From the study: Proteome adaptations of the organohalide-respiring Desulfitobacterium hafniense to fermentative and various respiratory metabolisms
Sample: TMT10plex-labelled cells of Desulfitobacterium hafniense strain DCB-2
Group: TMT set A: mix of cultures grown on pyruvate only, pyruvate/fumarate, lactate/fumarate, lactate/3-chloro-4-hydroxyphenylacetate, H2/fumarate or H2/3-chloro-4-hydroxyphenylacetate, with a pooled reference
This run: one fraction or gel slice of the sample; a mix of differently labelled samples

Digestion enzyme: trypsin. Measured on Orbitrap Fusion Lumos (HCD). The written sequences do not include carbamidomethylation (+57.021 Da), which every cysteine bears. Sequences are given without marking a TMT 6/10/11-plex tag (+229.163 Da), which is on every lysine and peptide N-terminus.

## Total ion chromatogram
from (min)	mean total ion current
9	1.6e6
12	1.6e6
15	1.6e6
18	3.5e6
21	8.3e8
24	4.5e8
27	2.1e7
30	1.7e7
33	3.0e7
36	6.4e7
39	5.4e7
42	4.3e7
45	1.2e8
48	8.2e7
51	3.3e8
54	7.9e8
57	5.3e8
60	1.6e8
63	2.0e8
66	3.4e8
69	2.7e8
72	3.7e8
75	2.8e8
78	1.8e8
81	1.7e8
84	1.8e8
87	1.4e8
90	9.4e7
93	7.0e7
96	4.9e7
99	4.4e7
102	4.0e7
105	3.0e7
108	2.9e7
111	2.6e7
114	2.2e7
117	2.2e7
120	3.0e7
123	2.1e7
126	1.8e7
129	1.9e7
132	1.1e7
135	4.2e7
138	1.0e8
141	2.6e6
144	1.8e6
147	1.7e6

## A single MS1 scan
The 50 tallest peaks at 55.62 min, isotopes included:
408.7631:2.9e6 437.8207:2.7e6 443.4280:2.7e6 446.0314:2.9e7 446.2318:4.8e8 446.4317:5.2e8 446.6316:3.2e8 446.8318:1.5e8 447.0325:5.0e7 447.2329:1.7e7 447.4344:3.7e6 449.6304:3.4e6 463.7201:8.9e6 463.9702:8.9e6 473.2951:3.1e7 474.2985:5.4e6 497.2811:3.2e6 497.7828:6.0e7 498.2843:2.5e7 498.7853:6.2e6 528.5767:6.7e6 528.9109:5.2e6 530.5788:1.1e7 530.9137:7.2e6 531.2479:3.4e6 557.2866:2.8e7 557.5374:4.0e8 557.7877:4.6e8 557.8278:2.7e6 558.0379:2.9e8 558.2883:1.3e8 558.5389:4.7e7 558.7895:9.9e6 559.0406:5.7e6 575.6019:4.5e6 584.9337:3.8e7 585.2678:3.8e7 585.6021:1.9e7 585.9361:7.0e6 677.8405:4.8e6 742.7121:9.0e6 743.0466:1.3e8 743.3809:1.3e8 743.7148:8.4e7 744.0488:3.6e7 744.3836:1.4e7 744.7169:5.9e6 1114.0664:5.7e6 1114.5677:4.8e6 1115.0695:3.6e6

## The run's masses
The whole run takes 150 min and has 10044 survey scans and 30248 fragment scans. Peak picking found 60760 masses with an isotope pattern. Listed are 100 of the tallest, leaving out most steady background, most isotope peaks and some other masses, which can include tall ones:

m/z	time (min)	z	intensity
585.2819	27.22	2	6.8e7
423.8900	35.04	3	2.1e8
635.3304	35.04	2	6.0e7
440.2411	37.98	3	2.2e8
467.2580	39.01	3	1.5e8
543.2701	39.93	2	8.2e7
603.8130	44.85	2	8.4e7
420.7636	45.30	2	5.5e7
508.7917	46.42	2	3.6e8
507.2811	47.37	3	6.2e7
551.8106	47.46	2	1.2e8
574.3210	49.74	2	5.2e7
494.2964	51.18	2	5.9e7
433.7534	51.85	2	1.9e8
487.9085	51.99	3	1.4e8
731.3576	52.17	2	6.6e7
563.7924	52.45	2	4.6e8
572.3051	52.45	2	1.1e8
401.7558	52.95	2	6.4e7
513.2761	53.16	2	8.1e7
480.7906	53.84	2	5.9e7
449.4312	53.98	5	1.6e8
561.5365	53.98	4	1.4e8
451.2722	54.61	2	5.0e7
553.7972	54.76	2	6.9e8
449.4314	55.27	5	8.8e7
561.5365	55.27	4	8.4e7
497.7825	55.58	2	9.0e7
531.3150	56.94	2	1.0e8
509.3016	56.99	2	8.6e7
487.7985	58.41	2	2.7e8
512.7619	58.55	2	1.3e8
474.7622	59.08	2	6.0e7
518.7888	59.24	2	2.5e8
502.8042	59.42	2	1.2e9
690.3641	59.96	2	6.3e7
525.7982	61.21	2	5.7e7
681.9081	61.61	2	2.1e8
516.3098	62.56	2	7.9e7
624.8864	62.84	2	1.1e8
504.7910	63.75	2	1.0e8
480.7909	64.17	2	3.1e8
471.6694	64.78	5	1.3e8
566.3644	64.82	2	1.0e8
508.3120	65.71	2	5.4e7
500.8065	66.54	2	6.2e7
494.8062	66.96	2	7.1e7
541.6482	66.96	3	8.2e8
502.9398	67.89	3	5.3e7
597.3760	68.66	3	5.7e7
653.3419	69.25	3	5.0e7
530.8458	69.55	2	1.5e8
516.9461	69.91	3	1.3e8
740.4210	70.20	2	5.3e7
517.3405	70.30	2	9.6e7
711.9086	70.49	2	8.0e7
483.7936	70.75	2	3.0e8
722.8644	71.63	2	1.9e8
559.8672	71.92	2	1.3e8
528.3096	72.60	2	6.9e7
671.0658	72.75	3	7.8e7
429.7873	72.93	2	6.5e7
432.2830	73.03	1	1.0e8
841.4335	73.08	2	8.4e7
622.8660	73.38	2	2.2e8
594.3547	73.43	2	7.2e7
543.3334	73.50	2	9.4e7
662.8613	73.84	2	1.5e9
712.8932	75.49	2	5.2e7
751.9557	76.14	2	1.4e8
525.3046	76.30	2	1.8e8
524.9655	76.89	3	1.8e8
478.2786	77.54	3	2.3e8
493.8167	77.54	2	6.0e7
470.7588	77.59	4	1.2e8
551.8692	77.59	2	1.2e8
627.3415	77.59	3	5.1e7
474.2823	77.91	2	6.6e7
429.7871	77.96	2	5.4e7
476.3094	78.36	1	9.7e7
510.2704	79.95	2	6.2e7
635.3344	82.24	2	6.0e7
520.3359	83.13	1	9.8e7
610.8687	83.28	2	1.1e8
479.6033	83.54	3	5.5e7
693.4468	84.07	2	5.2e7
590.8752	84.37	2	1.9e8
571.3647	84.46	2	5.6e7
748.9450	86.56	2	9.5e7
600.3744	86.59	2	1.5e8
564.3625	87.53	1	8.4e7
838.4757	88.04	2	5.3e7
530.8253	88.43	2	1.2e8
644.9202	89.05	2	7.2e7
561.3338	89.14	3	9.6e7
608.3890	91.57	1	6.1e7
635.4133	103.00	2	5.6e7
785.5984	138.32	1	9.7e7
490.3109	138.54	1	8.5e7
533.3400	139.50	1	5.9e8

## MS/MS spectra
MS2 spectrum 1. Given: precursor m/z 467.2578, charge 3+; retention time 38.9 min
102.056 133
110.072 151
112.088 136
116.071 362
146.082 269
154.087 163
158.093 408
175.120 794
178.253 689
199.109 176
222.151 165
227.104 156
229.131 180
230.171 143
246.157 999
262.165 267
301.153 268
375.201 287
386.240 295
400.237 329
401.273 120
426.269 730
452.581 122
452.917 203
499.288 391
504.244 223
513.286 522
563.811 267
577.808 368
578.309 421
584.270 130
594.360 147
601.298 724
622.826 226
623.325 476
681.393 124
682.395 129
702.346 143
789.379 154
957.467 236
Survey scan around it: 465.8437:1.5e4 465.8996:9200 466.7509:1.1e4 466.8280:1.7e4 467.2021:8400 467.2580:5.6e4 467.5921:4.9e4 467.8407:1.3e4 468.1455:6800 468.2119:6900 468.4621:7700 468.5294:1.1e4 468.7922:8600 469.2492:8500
Peptide matches:
* GRPASTPEEAR	very high, 99%
Marked peaks: y1 = 175.120, y2 = 246.157, y3 = 375.201, y4 = 504.244, y5 = 601.298, y5 2+ = 301.153, y6 = 702.346, y7 = 789.379, y9 = 957.467, b2 2+ = 222.151, b6 2+ = 400.237, b8 2+ = 513.286, b9 2+ = 577.808, y1-NH3 = 158.093, y2-NH3 = 229.131, y5-NH3 = 584.270, b2-NH3 = 426.269, b3-NH3 2+ = 262.165, b4-NH3 = 594.360, b5-NH3 = 681.393, internal-TP = 199.109, internal-PE = 227.104, imm. E = 102.056, imm. R-NH3 = 112.088, cleaved tag = 230.171, b9 2+ M+1 = 578.309

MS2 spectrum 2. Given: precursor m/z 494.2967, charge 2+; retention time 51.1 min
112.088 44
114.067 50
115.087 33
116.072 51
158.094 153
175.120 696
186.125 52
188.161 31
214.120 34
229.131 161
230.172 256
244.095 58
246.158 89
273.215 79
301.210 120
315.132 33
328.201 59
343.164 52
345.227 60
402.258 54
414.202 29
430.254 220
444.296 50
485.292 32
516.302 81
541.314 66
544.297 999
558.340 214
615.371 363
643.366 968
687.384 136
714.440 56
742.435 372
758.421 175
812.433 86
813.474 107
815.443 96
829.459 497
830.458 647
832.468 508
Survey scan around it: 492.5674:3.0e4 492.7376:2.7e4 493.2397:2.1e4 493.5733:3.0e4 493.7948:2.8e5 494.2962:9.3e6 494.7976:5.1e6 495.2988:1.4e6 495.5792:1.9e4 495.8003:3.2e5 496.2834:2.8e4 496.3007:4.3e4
Peptide matches:
* AENVVAR	very high, 99%
Marked peaks: y1 = 175.120, y2 = 246.158, y3 = 345.227, y4 = 444.296, y5 = 558.340, y6 = 687.384, b1 = 301.210, b2 = 430.254, b3 = 544.297, b4 = 643.366, b5 = 742.435, b6 = 813.474, y1-NH3 = 158.094, y2-NH3 = 229.131, y3-NH3 = 328.201, y5-NH3 = 541.314, a1 = 273.215, a2 = 402.258, a3 = 516.302, a4 = 615.371, a5 = 714.440, precursor-H2O 2+ = 485.292, internal-NV-CO = 186.125, internal-NV = 214.120, internal-EN = 244.095, internal-ENV = 343.164, imm. R-NH3 = 112.088, cleaved tag = 230.172

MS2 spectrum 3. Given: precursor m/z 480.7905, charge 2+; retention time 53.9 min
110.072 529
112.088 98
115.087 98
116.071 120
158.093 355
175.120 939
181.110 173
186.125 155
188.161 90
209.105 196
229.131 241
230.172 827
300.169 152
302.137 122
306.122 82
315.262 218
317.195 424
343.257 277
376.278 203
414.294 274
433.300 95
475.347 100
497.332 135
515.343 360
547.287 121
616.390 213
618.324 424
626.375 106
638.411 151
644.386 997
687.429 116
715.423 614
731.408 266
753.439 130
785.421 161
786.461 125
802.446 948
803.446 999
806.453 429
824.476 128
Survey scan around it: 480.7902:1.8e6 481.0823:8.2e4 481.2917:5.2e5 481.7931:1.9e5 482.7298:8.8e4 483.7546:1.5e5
Peptide matches:
* LATEAAR	very high, 99%
Marked peaks: y1 = 175.120, y3 = 317.195, y5 = 547.287, y6 = 618.324, b1 = 343.257, b2 = 414.294, b3 = 515.343, b4 = 644.386, b5 = 715.423, b6 = 786.461, y1-NH3 = 158.093, y2-NH3 = 229.131, y3-NH3 = 300.169, b3-H2O = 497.332, b4-H2O = 626.375, a1 = 315.262, a4 = 616.390, a5 = 687.429, internal-ATE = 302.137, imm. R-NH3 = 112.088, cleaved tag = 230.172

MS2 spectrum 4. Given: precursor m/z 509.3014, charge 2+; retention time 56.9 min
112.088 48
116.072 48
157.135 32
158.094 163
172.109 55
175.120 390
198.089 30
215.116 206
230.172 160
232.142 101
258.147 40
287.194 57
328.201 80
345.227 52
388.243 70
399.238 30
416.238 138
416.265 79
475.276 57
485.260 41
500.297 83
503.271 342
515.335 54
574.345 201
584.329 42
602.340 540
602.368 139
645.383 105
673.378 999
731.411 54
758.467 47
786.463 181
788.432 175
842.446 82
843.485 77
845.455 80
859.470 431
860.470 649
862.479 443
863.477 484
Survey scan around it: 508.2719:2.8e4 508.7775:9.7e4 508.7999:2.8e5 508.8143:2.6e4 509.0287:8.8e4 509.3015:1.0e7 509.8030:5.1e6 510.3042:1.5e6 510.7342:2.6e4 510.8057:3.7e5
Peptide matches:
* GESVAIGR	very high, 99%
Marked peaks: y1 = 175.120, y2 = 232.142, y3 = 345.227, y4 = 416.265, y5 = 515.335, y6 = 602.368, y7 = 731.411, b1 = 287.194, b2 = 416.238, b3 = 503.271, b4 = 602.340, b5 = 673.378, b6 = 786.463, b7 = 843.485, y1-NH3 = 158.094, y2-NH3 = 215.116, y3-NH3 = 328.201, y4-NH3 = 399.238, b3-H2O = 485.260, b4-H2O = 584.329, a2 = 388.243, a3 = 475.276, a4 = 574.345, a5 = 645.383, a6 = 758.467, precursor-H2O 2+ = 500.297, internal-SVA = 258.147, imm. R-NH3 = 112.088, cleaved tag = 230.172

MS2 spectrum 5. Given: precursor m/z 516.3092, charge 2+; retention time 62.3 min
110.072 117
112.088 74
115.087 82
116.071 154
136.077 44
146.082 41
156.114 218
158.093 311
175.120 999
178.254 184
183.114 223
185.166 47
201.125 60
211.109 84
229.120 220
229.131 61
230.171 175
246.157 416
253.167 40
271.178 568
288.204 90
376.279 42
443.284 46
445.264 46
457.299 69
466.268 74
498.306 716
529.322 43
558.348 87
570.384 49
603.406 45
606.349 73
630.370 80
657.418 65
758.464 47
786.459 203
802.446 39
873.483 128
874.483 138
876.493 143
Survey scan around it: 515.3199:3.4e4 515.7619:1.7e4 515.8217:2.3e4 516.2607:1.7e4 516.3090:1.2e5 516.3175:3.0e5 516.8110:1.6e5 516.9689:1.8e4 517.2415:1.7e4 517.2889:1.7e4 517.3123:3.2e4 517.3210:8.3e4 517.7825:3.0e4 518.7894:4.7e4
Peptide matches:
* AGVLSEAR	very high, 98%
Marked peaks: y1 = 175.120, y2 = 246.157, b3 = 457.299, b4 = 570.384, b5 = 657.418, b6 = 786.459, y1-NH3 = 158.093, y2-NH3 = 229.131, a6 = 758.464, imm. R-NH3 = 112.088, cleaved tag = 230.171

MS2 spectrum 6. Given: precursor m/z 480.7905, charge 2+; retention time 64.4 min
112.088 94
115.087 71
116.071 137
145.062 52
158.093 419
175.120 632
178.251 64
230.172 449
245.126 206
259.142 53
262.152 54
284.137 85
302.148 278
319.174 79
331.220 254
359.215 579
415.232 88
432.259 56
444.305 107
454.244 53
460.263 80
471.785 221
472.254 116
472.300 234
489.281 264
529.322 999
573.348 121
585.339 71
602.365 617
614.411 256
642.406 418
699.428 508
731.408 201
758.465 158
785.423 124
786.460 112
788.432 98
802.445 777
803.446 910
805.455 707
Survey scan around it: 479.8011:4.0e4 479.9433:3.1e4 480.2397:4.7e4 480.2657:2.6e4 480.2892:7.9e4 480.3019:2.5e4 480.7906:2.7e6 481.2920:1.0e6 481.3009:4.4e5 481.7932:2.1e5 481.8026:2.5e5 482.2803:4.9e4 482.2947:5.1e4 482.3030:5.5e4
Peptide matches:
* EIGLGSR	very high, 99%
Marked peaks: y1 = 175.120, y2 = 262.152, y3 = 319.174, y4 = 432.259, y5 = 489.281, y6 = 602.365, b1 = 359.215, b2 = 472.300, b3 = 529.322, b4 = 642.406, b5 = 699.428, b6 = 786.460, y1-NH3 = 158.093, y2-NH3 = 245.126, y3-NH3 = 302.148, y4-NH3 = 415.232, y5-NH3 = 472.254, y6-NH3 = 585.339, a1 = 331.220, a2 = 444.305, a4 = 614.411, a6 = 758.465, precursor-H2O 2+ = 471.785, internal-GS = 145.062, imm. R-NH3 = 112.088, cleaved tag = 230.172

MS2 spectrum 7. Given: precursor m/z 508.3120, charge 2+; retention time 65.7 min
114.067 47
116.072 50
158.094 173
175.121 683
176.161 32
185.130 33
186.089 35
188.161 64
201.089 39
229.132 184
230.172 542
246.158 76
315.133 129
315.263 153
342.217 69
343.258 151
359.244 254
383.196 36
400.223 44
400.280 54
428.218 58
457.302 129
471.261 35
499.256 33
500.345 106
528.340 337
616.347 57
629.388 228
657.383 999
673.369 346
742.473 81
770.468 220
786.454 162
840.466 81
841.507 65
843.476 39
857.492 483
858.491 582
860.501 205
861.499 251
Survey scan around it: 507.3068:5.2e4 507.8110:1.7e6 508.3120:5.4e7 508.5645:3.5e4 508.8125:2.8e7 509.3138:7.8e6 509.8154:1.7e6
Peptide matches:
* LGGAEIAR	very high, 99%
Marked peaks: y1 = 175.121, y2 = 246.158, y3 = 359.244, y6 = 616.347, y7 = 673.369, b1 = 343.258, b2 = 400.280, b3 = 457.302, b4 = 528.340, b5 = 657.383, b6 = 770.468, b7 = 841.507, y1-NH3 = 158.094, y2-NH3 = 229.132, y3-NH3 = 342.217, y4-NH3 = 471.261, a1 = 315.263, a4 = 500.345, a5 = 629.388, a6 = 742.473, internal-IA = 185.130, internal-GGA = 186.089, internal-AE = 201.089, internal-GGAE = 315.133, cleaved tag = 230.172

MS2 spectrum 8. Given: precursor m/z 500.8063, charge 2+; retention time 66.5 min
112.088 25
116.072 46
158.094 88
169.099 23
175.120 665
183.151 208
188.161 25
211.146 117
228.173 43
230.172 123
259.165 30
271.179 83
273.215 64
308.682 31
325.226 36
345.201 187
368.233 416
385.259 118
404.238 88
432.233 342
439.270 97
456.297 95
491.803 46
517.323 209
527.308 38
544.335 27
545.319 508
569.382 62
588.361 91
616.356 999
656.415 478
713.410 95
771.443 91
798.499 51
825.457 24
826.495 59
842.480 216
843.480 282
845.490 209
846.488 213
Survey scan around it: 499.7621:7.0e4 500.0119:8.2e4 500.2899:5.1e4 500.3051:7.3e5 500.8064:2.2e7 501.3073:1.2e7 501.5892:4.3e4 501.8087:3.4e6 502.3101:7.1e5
Peptide matches:
* DSIAPIR	very high, 99%
Marked peaks: y1 = 175.120, y3 = 385.259, y4 = 456.297, y5 = 569.382, y6 = 656.415, b1 = 345.201, b2 = 432.233, b3 = 545.319, b4 = 616.356, b5 = 713.410, b6 = 826.495, y1-NH3 = 158.094, y2-NH3 = 271.179, y3-NH3 = 368.233, y4-NH3 = 439.270, b3-H2O = 527.308, a2 = 404.238, a3 = 517.323, a4 = 588.361, a6 = 798.499, precursor-H2O 2+ = 491.803, internal-AP = 169.099, internal-PI-CO = 183.151, internal-PI = 211.146, imm. R-NH3 = 112.088, cleaved tag = 230.172

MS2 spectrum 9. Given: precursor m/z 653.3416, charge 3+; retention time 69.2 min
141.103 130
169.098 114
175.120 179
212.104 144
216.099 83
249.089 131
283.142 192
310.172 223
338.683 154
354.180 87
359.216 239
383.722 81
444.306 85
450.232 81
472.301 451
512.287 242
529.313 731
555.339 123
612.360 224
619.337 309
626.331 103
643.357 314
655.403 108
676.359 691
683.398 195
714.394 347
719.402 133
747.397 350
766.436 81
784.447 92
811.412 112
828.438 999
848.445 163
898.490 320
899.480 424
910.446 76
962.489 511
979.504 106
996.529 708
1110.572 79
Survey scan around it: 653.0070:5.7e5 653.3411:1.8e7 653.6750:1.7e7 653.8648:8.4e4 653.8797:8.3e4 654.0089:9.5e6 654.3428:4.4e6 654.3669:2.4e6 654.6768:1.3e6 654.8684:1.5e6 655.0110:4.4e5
Peptide matches:
* ELM[Oxidation]GATNPANANPGSIR	very high, 99%
Marked peaks: y1 = 175.120, y5 = 529.313, y6 = 643.357, y7 = 714.394, y8 = 828.438, y9 = 899.480, y10 = 996.529, y11 = 1110.572, b1 = 359.216, b2 = 472.301, b3 = 619.337, b4 = 676.359, b5 = 747.397, b6 = 848.445, b7 = 962.489, y5-NH3 = 512.287, y6-NH3 = 626.331, y8-NH3 = 811.412, y10-NH3 = 979.504, b3-CH4SO = 555.339, b4-CH4SO = 612.360, b5-CH4SO = 683.398, b6-CH4SO = 784.447, b7-CH4SO = 898.490, a2 = 444.306, a5 = 719.402, internal-PA-CO = 141.103, internal-PA = 169.098, internal-NP = 212.104, internal-TN = 216.099, internal-NPA = 283.142, internal-PANA = 354.180

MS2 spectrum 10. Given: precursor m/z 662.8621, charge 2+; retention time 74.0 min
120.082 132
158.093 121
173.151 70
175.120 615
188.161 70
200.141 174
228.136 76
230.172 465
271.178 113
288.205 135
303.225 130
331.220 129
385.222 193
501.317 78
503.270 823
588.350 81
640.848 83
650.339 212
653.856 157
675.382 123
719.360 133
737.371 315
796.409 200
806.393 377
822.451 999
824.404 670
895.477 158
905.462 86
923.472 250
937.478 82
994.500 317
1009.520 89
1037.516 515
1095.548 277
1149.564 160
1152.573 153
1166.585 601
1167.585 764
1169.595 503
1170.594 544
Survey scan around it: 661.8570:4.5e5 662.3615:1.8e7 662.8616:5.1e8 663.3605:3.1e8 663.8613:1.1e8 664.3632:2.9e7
Peptide matches:
* TGDFSSVNIR	very high, 99%
Marked peaks: y1 = 175.120, y2 = 288.205, y4 = 501.317, y5 = 588.350, y6 = 675.382, y7 = 822.451, y8 = 937.478, y9 = 994.500, b1 = 331.220, b3 = 503.270, b4 = 650.339, b5 = 737.371, b6 = 824.404, b7 = 923.472, b8 = 1037.516, y1-NH3 = 158.093, y2-NH3 = 271.178, y3-NH3 = 385.222, b5-H2O = 719.360, b6-H2O = 806.393, b7-H2O = 905.462, a1 = 303.225, a6 = 796.409, a7 = 895.477, a8 = 1009.520, precursor-H2O 2+ = 653.856, internal-NI-CO = 200.141, internal-NI = 228.136, imm. F = 120.082, cleaved tag = 230.172

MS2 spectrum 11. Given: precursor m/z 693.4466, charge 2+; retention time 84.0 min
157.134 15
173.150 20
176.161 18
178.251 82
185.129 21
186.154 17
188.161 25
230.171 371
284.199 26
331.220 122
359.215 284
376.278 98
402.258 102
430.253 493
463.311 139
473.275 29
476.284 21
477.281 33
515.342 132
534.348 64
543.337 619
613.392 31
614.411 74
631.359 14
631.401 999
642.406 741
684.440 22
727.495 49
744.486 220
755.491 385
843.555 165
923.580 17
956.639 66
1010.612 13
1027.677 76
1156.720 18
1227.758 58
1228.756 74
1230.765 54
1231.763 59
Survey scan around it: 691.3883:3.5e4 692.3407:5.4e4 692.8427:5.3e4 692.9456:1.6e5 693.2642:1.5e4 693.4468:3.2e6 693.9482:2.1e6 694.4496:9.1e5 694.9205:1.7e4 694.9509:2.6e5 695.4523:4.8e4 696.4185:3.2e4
Peptide matches:
* EAIVIPASK	very high, 99%
Marked peaks: y1 = 376.278, y2 = 463.311, y3 = 534.348, y4 = 631.401, y5 = 744.486, y6 = 843.555, y7 = 956.639, y8 = 1027.677, b1 = 359.215, b2 = 430.253, b3 = 543.337, b4 = 642.406, b5 = 755.491, b7 = 923.580, b8 = 1010.612, y4-H2O = 613.392, a1 = 331.220, a2 = 402.258, a3 = 515.342, a4 = 614.411, a5 = 727.495, precursor-H2O 2+ = 684.440, internal-AI-CO = 157.134, internal-AI = 185.129, internal-AIV = 284.199, cleaved tag = 230.171

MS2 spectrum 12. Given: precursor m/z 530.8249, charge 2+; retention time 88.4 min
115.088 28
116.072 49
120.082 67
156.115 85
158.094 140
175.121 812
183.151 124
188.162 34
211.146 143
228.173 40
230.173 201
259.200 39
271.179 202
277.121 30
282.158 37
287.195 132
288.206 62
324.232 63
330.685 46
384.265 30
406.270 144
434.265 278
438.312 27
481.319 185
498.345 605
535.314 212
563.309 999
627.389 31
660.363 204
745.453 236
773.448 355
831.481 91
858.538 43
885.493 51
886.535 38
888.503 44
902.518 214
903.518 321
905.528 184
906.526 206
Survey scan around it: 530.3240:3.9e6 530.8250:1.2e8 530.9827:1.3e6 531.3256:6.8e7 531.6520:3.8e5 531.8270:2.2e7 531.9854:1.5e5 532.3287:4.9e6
Peptide matches:
* GFEPLLR	very high, 99%
Marked peaks: y1 = 175.121, y2 = 288.206, y4 = 498.345, y5 = 627.389, b1 = 287.195, b2 = 434.265, b3 = 563.309, b4 = 660.363, b5 = 773.448, b6 = 886.535, y1-NH3 = 158.094, y2-NH3 = 271.179, y3-NH3 = 384.265, y4-NH3 = 481.319, a1 = 259.200, a2 = 406.270, a3 = 535.314, a5 = 745.453, a6 = 858.538, internal-PL-CO = 183.151, internal-PL = 211.146, internal-FE = 277.121, internal-PLL = 324.232, imm. F = 120.082, cleaved tag = 230.173

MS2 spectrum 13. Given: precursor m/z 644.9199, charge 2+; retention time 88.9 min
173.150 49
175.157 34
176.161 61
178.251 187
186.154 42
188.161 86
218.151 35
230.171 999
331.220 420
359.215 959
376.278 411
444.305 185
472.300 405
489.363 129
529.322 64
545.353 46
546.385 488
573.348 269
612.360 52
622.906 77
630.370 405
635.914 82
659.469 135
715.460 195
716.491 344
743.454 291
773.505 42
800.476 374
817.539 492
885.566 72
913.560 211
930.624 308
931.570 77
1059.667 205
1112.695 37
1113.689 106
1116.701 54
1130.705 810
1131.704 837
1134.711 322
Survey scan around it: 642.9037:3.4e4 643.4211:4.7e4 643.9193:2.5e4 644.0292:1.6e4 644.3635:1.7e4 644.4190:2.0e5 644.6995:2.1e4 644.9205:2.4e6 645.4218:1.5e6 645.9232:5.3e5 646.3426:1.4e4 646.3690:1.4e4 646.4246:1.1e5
Peptide matches:
* EITGLGLK	very high, 99%
Marked peaks: y1 = 376.278, y2 = 489.363, y3 = 546.385, y4 = 659.469, y5 = 716.491, y6 = 817.539, y7 = 930.624, b1 = 359.215, b2 = 472.300, b3 = 573.348, b4 = 630.370, b5 = 743.454, b6 = 800.476, b7 = 913.560, b4-H2O = 612.360, a1 = 331.220, a2 = 444.305, a3 = 545.353, a5 = 715.460, a7 = 885.566, precursor-H2O 2+ = 635.914, cleaved tag = 230.171

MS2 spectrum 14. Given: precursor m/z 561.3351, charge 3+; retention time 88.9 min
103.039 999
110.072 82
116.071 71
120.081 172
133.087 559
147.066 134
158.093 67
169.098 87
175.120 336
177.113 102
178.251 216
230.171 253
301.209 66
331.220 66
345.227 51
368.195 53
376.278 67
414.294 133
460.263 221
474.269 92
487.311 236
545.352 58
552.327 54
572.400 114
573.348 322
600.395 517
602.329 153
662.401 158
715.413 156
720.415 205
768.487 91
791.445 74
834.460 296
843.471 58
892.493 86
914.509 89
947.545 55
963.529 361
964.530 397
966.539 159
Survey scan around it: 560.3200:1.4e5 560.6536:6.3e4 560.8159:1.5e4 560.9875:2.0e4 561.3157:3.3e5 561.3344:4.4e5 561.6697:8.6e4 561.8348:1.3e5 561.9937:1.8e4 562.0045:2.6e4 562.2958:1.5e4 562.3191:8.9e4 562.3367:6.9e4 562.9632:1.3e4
Peptide matches:
* VTGLPAAQIQEVAR	very high, 98%
Marked peaks: y1 = 175.120, y3 = 345.227, y4 = 474.269, y5 = 602.329, y6 = 715.413, y7 = 843.471, y8 = 914.509, b3 = 487.311, b4 = 600.395, b6 = 768.487, y1-NH3 = 158.093, a4 = 572.400, internal-PAAQ = 368.195, cleaved tag = 230.171

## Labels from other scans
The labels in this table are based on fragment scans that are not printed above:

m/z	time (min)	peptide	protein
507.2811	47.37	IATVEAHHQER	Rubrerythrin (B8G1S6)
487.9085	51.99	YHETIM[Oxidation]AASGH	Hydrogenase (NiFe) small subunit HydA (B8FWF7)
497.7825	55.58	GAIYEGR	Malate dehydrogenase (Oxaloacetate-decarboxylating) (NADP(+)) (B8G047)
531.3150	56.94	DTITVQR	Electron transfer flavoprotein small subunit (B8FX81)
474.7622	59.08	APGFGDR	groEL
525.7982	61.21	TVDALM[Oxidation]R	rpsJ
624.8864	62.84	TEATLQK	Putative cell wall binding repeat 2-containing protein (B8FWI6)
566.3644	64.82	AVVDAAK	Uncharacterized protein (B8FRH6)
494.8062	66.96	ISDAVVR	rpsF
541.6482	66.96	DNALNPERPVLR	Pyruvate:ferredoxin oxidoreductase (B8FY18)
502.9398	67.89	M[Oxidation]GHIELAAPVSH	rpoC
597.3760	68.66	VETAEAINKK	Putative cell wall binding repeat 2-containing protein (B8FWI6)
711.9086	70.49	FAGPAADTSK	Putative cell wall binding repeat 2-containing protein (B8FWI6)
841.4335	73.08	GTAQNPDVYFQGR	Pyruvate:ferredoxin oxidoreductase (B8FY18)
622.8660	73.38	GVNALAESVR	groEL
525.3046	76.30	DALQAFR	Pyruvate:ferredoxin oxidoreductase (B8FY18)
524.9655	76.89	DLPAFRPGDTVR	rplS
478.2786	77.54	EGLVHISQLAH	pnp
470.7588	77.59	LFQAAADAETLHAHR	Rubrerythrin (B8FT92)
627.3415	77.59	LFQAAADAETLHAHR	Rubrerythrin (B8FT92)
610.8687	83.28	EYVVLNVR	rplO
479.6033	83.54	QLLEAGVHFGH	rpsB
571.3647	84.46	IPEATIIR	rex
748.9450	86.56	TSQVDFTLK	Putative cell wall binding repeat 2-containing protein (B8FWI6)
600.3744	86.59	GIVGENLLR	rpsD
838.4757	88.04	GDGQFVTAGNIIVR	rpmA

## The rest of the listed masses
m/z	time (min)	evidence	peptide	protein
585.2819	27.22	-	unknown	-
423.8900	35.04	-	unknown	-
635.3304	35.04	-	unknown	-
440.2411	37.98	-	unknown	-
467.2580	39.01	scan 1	GRPASTPEEAR	Succinate--CoA ligase (ADP-forming) (B8G051)
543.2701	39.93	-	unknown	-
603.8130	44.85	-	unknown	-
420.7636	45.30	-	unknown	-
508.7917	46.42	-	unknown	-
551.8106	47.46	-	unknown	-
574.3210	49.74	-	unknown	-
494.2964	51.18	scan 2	AENVVAR	Proton-translocating NADH-quinone oxidoreductase, chain L (B8FRJ9)
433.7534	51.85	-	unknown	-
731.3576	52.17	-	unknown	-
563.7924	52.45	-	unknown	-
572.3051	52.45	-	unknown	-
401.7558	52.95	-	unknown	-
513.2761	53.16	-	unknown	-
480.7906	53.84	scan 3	LATEAAR	rplM
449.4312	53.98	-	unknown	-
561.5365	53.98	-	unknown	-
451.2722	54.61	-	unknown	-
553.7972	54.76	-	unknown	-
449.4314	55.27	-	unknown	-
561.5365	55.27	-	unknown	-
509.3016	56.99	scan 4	GESVAIGR	Glutamate synthase (NADPH), homotetrameric (B8FQ58)
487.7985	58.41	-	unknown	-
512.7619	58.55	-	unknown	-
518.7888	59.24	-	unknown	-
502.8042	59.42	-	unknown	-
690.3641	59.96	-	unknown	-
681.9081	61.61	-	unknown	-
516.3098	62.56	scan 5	AGVLSEAR	rpsU
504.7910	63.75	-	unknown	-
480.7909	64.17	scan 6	EIGLGSR	Pyruvate:ferredoxin oxidoreductase (B8FY18)
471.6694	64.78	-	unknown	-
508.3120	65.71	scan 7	LGGAEIAR	rpsC
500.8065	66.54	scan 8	DSIAPIR	UspA domain protein (B8FX47)
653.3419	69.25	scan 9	ELM[Oxidation]GATNPANANPGSIR	ndk
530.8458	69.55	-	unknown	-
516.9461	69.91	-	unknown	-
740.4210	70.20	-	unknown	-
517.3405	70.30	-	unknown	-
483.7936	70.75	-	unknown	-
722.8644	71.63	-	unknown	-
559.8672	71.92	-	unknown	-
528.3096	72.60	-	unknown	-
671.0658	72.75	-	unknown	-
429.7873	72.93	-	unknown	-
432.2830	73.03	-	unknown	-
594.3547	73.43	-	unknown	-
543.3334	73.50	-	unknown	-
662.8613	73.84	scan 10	TGDFSSVNIR	Putative cell wall binding repeat 2-containing protein (B8FWI6)
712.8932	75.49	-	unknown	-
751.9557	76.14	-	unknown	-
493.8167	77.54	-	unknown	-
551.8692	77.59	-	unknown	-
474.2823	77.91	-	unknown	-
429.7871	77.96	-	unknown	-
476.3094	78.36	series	probably a PEG-type polymer or detergent, in a series with steps of C2H4O	-
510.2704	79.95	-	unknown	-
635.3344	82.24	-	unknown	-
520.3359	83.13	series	probably a PEG-type polymer or detergent, in a series with steps of C2H4O	-
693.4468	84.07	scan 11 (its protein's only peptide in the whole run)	EAIVIPASK	Histone family protein DNA-binding protein (B8FZC1) (rests on one peptide)
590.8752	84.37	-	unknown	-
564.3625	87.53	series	probably a PEG-type polymer or detergent, in a series with steps of C2H4O	-
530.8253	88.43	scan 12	GFEPLLR	Hydrogen:quinone oxidoreductase (B8FWF6)
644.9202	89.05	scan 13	EITGLGLK	rplL
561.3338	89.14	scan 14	VTGLPAAQIQEVAR	napA
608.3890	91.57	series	probably a PEG-type polymer or detergent, in a series with steps of C2H4O	-
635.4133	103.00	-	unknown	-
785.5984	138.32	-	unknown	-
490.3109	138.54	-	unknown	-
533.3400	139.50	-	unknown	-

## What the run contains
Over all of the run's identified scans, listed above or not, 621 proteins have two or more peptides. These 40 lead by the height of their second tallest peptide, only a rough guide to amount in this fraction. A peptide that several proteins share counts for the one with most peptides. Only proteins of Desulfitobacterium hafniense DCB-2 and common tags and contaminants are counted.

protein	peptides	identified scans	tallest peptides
Pyruvate:ferredoxin oxidoreductase (Dhaf_0054, B8FY18)	24	37	8.2e8 3.1e8 1.8e8
Elongation factor Tu (tuf, B8G1W4)	15	28	4.8e8 1.9e8 9.2e6
Putative cell wall binding repeat 2-containing protein (Dhaf_4483, B8FWI6)	49	70	1.5e9 1.1e8 9.5e7
Large ribosomal subunit protein bL19 (rplS, B8FRL1)	4	5	1.8e8 1.0e8 1.4e6
Chaperonin GroEL (groEL, B8FNT7)	7	8	2.2e8 6.0e7 1.1e7
Large ribosomal subunit protein bL27 (rpmA, B8FUS1)	3	4	5.3e7 3.5e7 1.7e6
Large ribosomal subunit protein uL18 (rplR, B8G1Y2)	4	5	4.6e7 2.6e7 1.7e7
Nucleoside diphosphate kinase (ndk, B8FZD1)	5	8	5.0e7 2.5e7 5.0e5
CO dehydrogenase/acetyl-CoA synthase delta subunit, TIM barrel (Dhaf_2796, B8FXA1)	5	8	2.6e7 2.5e7 1.5e7
Fructose-1,6-bisphosphate aldolase, class II (Dhaf_4839, B8FZ82)	5	6	3.7e7 2.4e7 7.6e6
Small ribosomal subunit protein uS19 (rpsS, B8G1X0)	4	5	9.1e7 2.4e7 2.1e6
Rubrerythrin (Dhaf_2235, B8FSQ7)	4	6	3.5e7 2.0e7 2.1e6
Elongation factor G (fusA, B8G1W3)	13	15	2.1e7 1.8e7 1.1e7
Flagellin (Dhaf_4189, B8FTV4)	13	18	2.4e7 1.7e7 7.6e6
Protein translocase subunit SecA (secA, Q24MT3)	10	12	2.4e7 1.7e7 1.0e7
Hydrogen:quinone oxidoreductase (Dhaf_2742, B8FWF6)	10	12	1.2e8 1.7e7 1.3e7
Small ribosomal subunit protein uS13 (rpsM, B8G1Z1)	3	4	2.9e7 1.7e7 9.4e6
DNA-directed RNA polymerase subunit beta (rpoB, B8G1V8)	12	14	2.9e7 1.6e7 8.2e6
Methyl-accepting chemotaxis sensory transducer (Dhaf_4362, B8FVG5)	8	10	2.0e7 1.6e7 4.3e6
Uncharacterized protein (Dhaf_3720, B8FRH6)	11	13	1.0e8 1.5e7 7.0e6
Large ribosomal subunit protein uL22 (rplV, B8G1X1)	3	4	1.4e7 1.4e7 2.4e5
Electron transfer flavoprotein small subunit (Dhaf_2776, B8FX81)	5	5	1.0e8 1.3e7 7.9e6
Ig domain protein group 2 domain protein (Dhaf_4476, B8FWI0)	9	12	1.8e7 1.2e7 3.4e6
ATP-dependent zinc metalloprotease FtsH (ftsH, B8FZD0)	8	10	1.3e7 1.2e7 4.8e6
Glycolate oxidase iron-sulfur subunit (Dhaf_4517, B8FWM0)	8	8	2.5e7 1.2e7 6.2e6
Small ribosomal subunit protein uS4 (rpsD, B8G1Z3)	7	7	1.5e8 1.2e7 1.2e7
Small ribosomal subunit protein uS9 (rpsI, B8FW05)	4	5	3.0e7 1.2e7 7.3e5
FAD linked oxidase domain protein (Dhaf_4518, B8FWM1)	9	13	1.5e7 1.1e7 4.9e6
Large ribosomal subunit protein uL13 (rplM, B8FW04)	5	7	5.9e7 1.1e7 8.2e5
UspA domain protein (Dhaf_4616, B8FXL6)	3	4	1.3e7 1.1e7 1.0e7
Small ribosomal subunit protein bS6 (rpsF, B8G0J4)	3	3	7.1e7 1.1e7 6.6e5
NADH-quinone oxidoreductase subunit A (nuoA, Q24UB5)	2	3	1.5e7 1.1e7
Carbon monoxide dehydrogenase (Dhaf_2798, B8FXA3)	15	18	1.6e7 1.0e7 7.7e6
Elongation factor Ts (tsf, B8FRG4)	4	8	1.1e7 1.0e7 2.4e6
Electron transfer flavoprotein alpha/beta-subunit (Dhaf_2775, B8FX80)	7	11	9.9e6 9.9e6 2.0e6
Translation initiation factor IF-2 (infB, Q24UI6)	6	6	2.0e7 9.8e6 4.7e6
Urocanate reductase (Dhaf_4309, B8FUP4)	14	19	2.6e7 9.7e6 9.6e6
DNA-directed RNA polymerase subunit beta' (rpoC, Q250N9)	21	25	5.3e7 9.6e6 7.8e6
Large ribosomal subunit protein uL10 (rplJ, B8G1V2)	9	11	1.0e7 9.1e6 5.6e6
Septum site-determining protein MinD (Dhaf_4346, B8FUT1)	3	4	1.0e7 9.0e6 8.5e5